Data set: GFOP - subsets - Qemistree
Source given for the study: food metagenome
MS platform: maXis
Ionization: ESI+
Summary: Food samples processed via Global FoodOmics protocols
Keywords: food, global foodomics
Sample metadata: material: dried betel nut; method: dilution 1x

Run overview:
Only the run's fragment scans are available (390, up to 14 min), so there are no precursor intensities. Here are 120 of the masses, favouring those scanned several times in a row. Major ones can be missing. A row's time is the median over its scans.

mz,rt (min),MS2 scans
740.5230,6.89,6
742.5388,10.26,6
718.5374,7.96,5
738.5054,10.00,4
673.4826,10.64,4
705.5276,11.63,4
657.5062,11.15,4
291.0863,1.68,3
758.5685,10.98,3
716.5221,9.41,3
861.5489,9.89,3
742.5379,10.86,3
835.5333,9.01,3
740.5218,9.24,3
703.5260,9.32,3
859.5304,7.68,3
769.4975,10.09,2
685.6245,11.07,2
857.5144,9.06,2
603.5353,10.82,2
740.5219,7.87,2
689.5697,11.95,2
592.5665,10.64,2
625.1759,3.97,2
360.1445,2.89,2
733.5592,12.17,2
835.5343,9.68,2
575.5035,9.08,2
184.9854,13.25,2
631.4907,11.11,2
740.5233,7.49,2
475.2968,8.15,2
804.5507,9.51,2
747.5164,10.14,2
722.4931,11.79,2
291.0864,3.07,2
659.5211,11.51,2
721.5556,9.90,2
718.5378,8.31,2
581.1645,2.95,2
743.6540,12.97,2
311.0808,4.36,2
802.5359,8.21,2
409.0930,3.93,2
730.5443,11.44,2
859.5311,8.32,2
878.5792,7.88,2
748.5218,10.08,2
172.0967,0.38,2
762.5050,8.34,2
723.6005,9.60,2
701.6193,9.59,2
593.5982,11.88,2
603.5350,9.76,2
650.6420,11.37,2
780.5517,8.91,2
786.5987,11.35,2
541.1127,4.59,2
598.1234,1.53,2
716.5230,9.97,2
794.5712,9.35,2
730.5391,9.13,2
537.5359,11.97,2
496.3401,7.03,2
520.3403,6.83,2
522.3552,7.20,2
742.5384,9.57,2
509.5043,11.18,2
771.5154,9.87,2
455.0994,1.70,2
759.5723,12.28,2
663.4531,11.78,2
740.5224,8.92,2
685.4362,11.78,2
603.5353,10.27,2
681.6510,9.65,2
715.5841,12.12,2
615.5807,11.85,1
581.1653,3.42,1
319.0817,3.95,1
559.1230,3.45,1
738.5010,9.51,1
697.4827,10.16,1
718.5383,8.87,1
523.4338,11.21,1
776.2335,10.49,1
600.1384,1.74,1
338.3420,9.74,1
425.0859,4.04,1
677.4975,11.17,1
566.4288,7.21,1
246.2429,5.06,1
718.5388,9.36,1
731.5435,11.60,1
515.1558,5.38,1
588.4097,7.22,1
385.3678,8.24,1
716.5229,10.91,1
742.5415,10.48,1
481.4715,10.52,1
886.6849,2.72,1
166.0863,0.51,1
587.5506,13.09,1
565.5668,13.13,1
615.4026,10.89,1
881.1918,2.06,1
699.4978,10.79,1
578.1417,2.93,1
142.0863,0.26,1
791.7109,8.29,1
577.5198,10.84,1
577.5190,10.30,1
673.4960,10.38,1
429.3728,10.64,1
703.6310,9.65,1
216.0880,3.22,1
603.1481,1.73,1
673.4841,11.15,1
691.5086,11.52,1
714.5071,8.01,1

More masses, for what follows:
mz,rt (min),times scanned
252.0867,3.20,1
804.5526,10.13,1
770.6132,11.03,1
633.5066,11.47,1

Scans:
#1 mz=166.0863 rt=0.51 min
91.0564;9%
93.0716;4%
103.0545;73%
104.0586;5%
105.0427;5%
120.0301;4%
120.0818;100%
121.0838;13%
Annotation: Losses from the precursor: CH2O2 to 120.0818. [M+H]+ of C9H11NO2; best candidate, uncertain: Phenylalanine, NC(Cc1ccccc1)C(=O)O. A better scan would help confirm this.
Chance of each structure for C9H11NO2 [M+H]+: Phenylalanine, NC(Cc1ccccc1)C(=O)O 63%; not listed 37%

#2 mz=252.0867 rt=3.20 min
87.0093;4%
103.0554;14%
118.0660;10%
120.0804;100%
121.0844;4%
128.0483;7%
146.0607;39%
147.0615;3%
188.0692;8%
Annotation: [M+H]+ of C12H13NO5; best candidate, uncertain: n-carboxyacetyl-d-phenylalanine, O=C(O)CC(=O)NC(Cc1ccccc1)C(=O)O.
Chance of each structure for C12H13NO5 [M+H]+: n-carboxyacetyl-d-phenylalanine, O=C(O)CC(=O)NC(Cc1ccccc1)C(=O)O 52%; not listed 48%

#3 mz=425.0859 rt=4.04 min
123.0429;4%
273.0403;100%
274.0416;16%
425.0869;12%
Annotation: [M+H]+ of C22H16O9; a weak lead is O=c1oc2cc(O)c3c(c2c2cc(O)c(O)cc12)OC(c1ccc(O)c(O)c1)C(O)C3 or something close to it.
Chance of each structure for C22H16O9 [M+H]+: O=c1oc2cc(O)c3c(c2c2cc(O)c(O)cc12)OC(c1ccc(O)c(O)c1)C(O)C3 35%; not listed 65%

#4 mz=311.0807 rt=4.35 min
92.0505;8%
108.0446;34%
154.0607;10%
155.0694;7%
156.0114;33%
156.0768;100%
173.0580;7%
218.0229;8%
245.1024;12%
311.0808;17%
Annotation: [M+H]+ of C12H14N4O4S, probably Sulfadimethoxine, COc1cc(NS(=O)(=O)c2ccc(N)cc2)nc(OC)n1. Class: Benzene and substituted derivatives.
Chance of each structure for C12H14N4O4S [M+H]+: Sulfadimethoxine, COc1cc(NS(=O)(=O)c2ccc(N)cc2)nc(OC)n1 79%; sulphamoprine, COc1cc(OC)nc(NS(=O)(=O)c2ccc(N)cc2)n1 9%; Sulfadoxine, COc1ncnc(NS(=O)(=O)c2ccc(N)cc2)c1OC 5%; not listed 7%

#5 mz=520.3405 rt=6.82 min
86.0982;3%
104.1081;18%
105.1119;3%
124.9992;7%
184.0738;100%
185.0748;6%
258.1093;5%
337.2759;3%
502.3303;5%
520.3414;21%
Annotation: Lipid: LPC 18:2 (C26H50NO7P, [M+H]+).

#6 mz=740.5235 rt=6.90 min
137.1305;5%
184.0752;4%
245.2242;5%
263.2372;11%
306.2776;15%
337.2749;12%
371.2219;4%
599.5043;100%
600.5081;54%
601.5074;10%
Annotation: Assigned product ions: 599.5043 C39H67O4+, 371.2219 C23H31O4+, 337.2749 C21H37O3+, 306.2776 C20H36NO+, 263.2372 C18H31O+. Lipid: PE 36:4 (C41H74NO8P, [M+H]+). Sum composition; the individual chains are not resolved.

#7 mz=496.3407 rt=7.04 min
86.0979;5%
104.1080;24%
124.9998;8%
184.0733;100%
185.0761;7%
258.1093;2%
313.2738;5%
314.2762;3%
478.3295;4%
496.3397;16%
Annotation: [M+H]+ of LPC 16:0, C24H50NO7P (rule-based lipid annotation).

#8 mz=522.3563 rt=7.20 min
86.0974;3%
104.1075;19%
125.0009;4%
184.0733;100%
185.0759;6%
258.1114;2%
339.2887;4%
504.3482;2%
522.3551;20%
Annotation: Lipid: LPC 18:1 (C26H52NO7P, [M+H]+).

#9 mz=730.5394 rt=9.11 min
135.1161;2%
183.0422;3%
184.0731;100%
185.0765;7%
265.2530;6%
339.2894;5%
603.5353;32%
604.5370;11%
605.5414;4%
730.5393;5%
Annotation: Fragments are those of a phosphatidylcholine. Mass fits PC 32:2, C40H76NO8P, as [M+H]+.

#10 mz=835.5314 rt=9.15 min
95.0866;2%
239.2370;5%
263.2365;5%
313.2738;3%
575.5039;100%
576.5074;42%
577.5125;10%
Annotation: Tentatively the lipid PI 34:2 (C43H79O13P, [M+H]+).

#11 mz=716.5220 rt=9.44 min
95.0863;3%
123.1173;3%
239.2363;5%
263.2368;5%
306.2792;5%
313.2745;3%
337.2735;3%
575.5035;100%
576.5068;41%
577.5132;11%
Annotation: Peaks explained: 575.5035 C37H67O4+, 306.2792 C20H36NO+, 263.2368 C18H31O+, 239.2363 C16H31O+. phosphatidylethanolamine; PE 34:2; C39H74NO8P; [M+H]+. Only the total of carbons and double bonds is known.

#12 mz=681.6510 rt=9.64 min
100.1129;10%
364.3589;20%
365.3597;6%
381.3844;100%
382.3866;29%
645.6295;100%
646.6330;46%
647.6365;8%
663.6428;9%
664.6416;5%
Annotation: Losses from the precursor: 2 H2O to 645.6295. [M+H]+ of C42H84N2O4; a weak lead is CCCCCCC(O)CCCCCCCCCCC(=O)NCCCCCCNC(=O)CCCCCCCCCCC(O)CCCCCC or something close to it. Class: Fatty Acyls.

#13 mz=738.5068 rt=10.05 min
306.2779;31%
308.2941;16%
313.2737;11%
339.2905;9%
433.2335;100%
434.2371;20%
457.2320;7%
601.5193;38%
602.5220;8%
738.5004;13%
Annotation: Peaks explained: 601.5193 C37H70NaO4+, 457.2320 C21H39NaO7P+, 339.2905 C21H39O3+, 313.2737 C19H37O3+. [M+Na]+ of C39H74NO8P; probably LNAPE 16:0/N-18:2, CCCCCC=CCC=CCCCCCCCC(=O)NCCOP(=O)(O)OCC(O)COC(=O)CCCCCCCCCCCCCCC or a near isomer. Class: Glycerophospholipids.

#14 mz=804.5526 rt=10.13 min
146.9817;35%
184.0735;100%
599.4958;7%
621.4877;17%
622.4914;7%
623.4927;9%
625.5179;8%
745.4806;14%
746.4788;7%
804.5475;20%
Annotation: [M+H]+ of PC 38:7, C46H78NO8P.

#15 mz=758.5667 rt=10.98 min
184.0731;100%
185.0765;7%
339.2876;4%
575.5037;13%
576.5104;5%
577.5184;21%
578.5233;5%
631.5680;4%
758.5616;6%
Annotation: Lipid: PC 34:2 (C42H80NO8P, [M+H]+). Only the total of carbons and double bonds is known.

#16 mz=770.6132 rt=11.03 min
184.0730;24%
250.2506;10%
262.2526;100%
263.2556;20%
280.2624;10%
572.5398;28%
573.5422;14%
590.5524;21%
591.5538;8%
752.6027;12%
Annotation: [M+H]+ of HexCer 38:2;O3, C44H83NO9.

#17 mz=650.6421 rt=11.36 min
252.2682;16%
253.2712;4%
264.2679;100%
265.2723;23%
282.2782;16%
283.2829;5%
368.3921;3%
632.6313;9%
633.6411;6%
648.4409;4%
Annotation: Fragments: 632.6313 C42H82NO2+, 282.2782 C18H36NO+, 264.2679 C18H34N+, 252.2682 C17H34N+. Fragments are those of a ceramide. Mass fits Cer 18:1;O2/24:0, C42H83NO3, as [M+H]+. Double-bond positions are not determined.

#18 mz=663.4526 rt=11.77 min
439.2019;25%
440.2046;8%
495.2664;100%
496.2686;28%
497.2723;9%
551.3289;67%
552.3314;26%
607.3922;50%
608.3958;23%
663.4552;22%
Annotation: Neutral formula C42H63O4P ([M+H]+); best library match Tris(2,4-di-tert-butylphenyl)phosphate, SMILES CC(C)(C)c1ccc(OP(=O)(Oc2ccc(C(C)(C)C)cc2C(C)(C)C)Oc2ccc(C(C)(C)C)cc2C(C)(C)C)c(C(C)(C)C)c1. Belongs to Organic acids and derivatives > Organic phosphoric acids and derivatives.

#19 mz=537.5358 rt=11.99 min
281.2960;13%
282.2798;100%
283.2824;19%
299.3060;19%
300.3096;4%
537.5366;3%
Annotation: Fragments: 299.3060 C18H39N2O+, 282.2798 C18H36NO+, 281.2960 C18H37N2+. [M+H]+ of C34H68N2O2; a weak lead is N-[2-(hexadecanoylamino)ethyl]hexadecanamide, CCCCCCCCCCCCCCCC(=O)NCCNC(=O)CCCCCCCCCCCCCCC or something close to it. Class: Fatty Acyls.

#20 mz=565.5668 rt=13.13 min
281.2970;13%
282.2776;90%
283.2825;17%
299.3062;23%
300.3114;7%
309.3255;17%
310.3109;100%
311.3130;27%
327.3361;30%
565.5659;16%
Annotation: Assigned product ions: 327.3361 C20H43N2O+, 310.3109 C20H40NO+, 309.3255 C20H41N2+, 299.3062 C18H39N2O+. [M+H]+ of C36H72N2O2; a weak lead is N-[2-(hexadecanoylamino)ethyl]octadecanamide, CCCCCCCCCCCCCCCCCC(=O)NCCNC(=O)CCCCCCCCCCCCCCC or something close to it. Class: Fatty Acyls.

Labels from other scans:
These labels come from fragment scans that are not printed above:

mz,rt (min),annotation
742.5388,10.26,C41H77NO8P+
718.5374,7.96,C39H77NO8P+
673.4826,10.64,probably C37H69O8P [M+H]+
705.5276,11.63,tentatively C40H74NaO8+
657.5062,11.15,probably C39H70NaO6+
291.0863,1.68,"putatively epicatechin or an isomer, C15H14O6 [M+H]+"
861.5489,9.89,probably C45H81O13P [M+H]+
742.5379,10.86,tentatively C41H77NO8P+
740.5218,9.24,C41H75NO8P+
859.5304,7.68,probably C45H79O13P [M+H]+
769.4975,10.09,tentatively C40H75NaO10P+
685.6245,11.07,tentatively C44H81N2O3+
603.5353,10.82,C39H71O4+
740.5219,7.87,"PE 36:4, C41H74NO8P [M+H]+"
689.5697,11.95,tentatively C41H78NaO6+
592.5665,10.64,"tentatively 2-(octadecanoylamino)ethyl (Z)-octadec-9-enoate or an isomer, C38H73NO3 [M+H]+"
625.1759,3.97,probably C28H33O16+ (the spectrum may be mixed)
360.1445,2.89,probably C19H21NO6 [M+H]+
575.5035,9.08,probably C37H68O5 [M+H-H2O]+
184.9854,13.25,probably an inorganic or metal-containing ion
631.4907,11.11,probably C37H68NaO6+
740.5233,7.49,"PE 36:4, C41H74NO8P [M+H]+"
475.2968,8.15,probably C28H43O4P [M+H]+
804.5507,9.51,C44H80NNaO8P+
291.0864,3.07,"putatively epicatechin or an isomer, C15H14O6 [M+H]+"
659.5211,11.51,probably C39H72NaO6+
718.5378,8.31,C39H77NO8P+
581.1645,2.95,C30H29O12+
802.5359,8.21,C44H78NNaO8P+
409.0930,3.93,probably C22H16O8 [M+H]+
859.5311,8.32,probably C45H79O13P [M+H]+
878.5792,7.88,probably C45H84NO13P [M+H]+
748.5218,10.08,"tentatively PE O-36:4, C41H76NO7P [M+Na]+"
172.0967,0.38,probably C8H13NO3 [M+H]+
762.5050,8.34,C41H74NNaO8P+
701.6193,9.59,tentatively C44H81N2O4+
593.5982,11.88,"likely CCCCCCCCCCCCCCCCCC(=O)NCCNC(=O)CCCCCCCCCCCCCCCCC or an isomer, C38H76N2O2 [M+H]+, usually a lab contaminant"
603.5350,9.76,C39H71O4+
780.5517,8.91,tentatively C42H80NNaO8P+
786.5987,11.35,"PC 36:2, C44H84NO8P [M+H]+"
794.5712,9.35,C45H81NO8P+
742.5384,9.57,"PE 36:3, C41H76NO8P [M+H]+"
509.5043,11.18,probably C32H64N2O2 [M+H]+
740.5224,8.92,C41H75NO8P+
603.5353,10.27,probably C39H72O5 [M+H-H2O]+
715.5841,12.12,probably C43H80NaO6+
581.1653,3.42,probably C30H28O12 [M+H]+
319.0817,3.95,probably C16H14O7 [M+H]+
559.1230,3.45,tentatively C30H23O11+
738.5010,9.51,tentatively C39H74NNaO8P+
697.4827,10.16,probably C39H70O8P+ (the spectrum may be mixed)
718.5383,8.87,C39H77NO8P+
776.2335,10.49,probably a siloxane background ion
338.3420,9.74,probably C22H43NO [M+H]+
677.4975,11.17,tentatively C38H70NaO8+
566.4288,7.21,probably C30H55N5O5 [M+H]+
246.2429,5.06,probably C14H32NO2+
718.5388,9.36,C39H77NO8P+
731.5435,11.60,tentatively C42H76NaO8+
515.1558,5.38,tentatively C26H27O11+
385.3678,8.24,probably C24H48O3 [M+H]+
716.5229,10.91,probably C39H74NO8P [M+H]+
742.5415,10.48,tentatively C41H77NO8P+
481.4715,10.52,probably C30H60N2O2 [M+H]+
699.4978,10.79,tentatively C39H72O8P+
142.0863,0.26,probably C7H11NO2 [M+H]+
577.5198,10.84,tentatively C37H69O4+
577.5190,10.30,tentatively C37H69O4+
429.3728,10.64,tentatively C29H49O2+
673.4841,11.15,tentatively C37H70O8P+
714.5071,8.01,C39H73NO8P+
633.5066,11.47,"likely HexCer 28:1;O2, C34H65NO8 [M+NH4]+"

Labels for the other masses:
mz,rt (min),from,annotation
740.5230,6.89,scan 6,"PE 36:4, C41H74NO8P [M+H]+"
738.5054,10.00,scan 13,"likely LNAPE 16:0/N-18:2 or an isomer, C39H74NO8P [M+Na]+"
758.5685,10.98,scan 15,"PC 34:2, C42H80NO8P [M+H]+"
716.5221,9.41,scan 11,"PE 34:2, C39H74NO8P [M+H]+"
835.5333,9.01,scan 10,"tentatively PI 34:2, C43H79O13P [M+H]+"
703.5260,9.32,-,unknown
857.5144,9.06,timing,probably [M+Na]+ of the molecule that gives 835.5333 (tentatively PI 34:2)
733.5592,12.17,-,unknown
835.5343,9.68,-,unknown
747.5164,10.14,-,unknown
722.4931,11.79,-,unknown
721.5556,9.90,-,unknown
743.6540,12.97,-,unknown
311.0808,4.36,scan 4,"likely Sulfadimethoxine, C12H14N4O4S [M+H]+, often an added standard"
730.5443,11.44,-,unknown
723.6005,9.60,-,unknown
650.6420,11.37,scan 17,"Cer 18:1;O2/24:0, C42H83NO3 [M+H]+"
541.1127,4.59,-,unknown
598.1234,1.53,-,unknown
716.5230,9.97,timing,probably [M+H]+ of the molecule that gives 738.5054 (likely LNAPE 16:0/N-18:2 or an isomer)
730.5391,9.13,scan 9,"PC 32:2, C40H76NO8P [M+H]+"
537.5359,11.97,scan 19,"tentatively N-[2-(hexadecanoylamino)ethyl]hexadecanamide or an isomer, C34H68N2O2 [M+H]+, usually a lab contaminant"
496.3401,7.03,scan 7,"LPC 16:0, C24H50NO7P [M+H]+"
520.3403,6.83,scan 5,"LPC 18:2, C26H50NO7P [M+H]+"
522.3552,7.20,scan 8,"LPC 18:1, C26H52NO7P [M+H]+"
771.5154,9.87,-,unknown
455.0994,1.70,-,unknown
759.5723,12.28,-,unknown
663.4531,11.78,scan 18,"putatively Tris(2,4-di-tert-butylphenyl)phosphate, C42H63O4P [M+H]+, usually a lab contaminant"
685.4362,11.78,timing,"probably [M+Na]+ of the molecule that gives 663.4531 (putatively Tris(2,4-di-tert-butylphenyl)phosphate), usually a lab contaminant"
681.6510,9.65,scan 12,"tentatively CCCCCCC(O)CCCCCCCCCCC(=O)NCCCCCCNC(=O)CCCCCCCCCCC(O)CCCCCC or an isomer, C42H84N2O4 [M+H]+, usually a lab contaminant"
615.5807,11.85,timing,"probably [M+Na]+ of the molecule that gives 593.5982 (C38H76N2O2), usually a lab contaminant"
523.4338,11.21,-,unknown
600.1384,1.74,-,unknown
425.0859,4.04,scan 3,"tentatively O=c1oc2cc(O)c3c(c2c2cc(O)c(O)cc12)OC(c1ccc(O)c(O)c1)C(O)C3 or an isomer, C22H16O9 [M+H]+"
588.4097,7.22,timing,probably [M+Na]+ of the molecule that gives 566.4288 (C30H55N5O5)
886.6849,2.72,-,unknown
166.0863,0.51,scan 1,"tentatively Phenylalanine, C9H11NO2 [M+H]+"
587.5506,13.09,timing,"probably [M+Na]+ of the molecule that gives 565.5668 (tentatively N-[2-(hexadecanoylamino)ethyl]octadecanamide or an isomer), usually a lab contaminant"
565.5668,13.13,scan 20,"tentatively N-[2-(hexadecanoylamino)ethyl]octadecanamide or an isomer, C36H72N2O2 [M+H]+, usually a lab contaminant"
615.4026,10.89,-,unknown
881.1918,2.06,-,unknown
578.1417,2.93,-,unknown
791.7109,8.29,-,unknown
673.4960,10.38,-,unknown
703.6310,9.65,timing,"probably [M+Na]+ of the molecule that gives 681.6510 (C42H84N2O4), usually a lab contaminant"
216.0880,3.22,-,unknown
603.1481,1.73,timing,probably [2M+Na]+ of the molecule that gives 291.0863 (putatively epicatechin or an isomer)
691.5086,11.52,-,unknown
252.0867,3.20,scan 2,"tentatively n-carboxyacetyl-d-phenylalanine, C12H13NO5 [M+H]+"
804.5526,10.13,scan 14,"PC 38:7, C46H78NO8P [M+H]+"
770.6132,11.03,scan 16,"HexCer 38:2;O3, C44H83NO9 [M+H]+"

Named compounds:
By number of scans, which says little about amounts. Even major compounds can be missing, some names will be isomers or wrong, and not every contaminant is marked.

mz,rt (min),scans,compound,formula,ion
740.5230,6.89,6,PE 36:4,C41H74NO8P,[M+H]+
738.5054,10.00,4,likely LNAPE 16:0/N-18:2 or an isomer,C39H74NO8P,[M+Na]+
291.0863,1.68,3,putatively epicatechin or an isomer,C15H14O6,[M+H]+
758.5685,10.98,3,PC 34:2,C42H80NO8P,[M+H]+
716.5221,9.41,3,PE 34:2,C39H74NO8P,[M+H]+
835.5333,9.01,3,tentatively PI 34:2,C43H79O13P,[M+H]+
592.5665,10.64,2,tentatively 2-(octadecanoylamino)ethyl (Z)-octadec-9-enoate or an isomer,C38H73NO3,[M+H]+
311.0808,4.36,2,"likely Sulfadimethoxine, often an added standard",C12H14N4O4S,[M+H]+
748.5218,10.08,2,tentatively PE O-36:4,C41H76NO7P,[M+Na]+
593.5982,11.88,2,"likely CCCCCCCCCCCCCCCCCC(=O)NCCNC(=O)CCCCCCCCCCCCCCCCC or an isomer, usually a lab contaminant",C38H76N2O2,[M+H]+
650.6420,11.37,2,Cer 18:1;O2/24:0,C42H83NO3,[M+H]+
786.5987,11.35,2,PC 36:2,C44H84NO8P,[M+H]+
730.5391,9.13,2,PC 32:2,C40H76NO8P,[M+H]+
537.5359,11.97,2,"tentatively N-[2-(hexadecanoylamino)ethyl]hexadecanamide or an isomer, usually a lab contaminant",C34H68N2O2,[M+H]+
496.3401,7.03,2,LPC 16:0,C24H50NO7P,[M+H]+
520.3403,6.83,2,LPC 18:2,C26H50NO7P,[M+H]+
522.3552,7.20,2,LPC 18:1,C26H52NO7P,[M+H]+
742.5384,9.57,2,PE 36:3,C41H76NO8P,[M+H]+
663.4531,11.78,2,"putatively Tris(2,4-di-tert-butylphenyl)phosphate, usually a lab contaminant",C42H63O4P,[M+H]+
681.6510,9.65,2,"tentatively CCCCCCC(O)CCCCCCCCCCC(=O)NCCCCCCNC(=O)CCCCCCCCCCC(O)CCCCCC or an isomer, usually a lab contaminant",C42H84N2O4,[M+H]+
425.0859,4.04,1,tentatively O=c1oc2cc(O)c3c(c2c2cc(O)c(O)cc12)OC(c1ccc(O)c(O)c1)C(O)C3 or an isomer,C22H16O9,[M+H]+
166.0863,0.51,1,tentatively Phenylalanine,C9H11NO2,[M+H]+
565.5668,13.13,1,"tentatively N-[2-(hexadecanoylamino)ethyl]octadecanamide or an isomer, usually a lab contaminant",C36H72N2O2,[M+H]+
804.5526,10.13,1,PC 38:7,C46H78NO8P,[M+H]+
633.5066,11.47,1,likely HexCer 28:1;O2,C34H65NO8,[M+NH4]+
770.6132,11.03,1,HexCer 38:2;O3,C44H83NO9,[M+H]+
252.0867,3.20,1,tentatively n-carboxyacetyl-d-phenylalanine,C12H13NO5,[M+H]+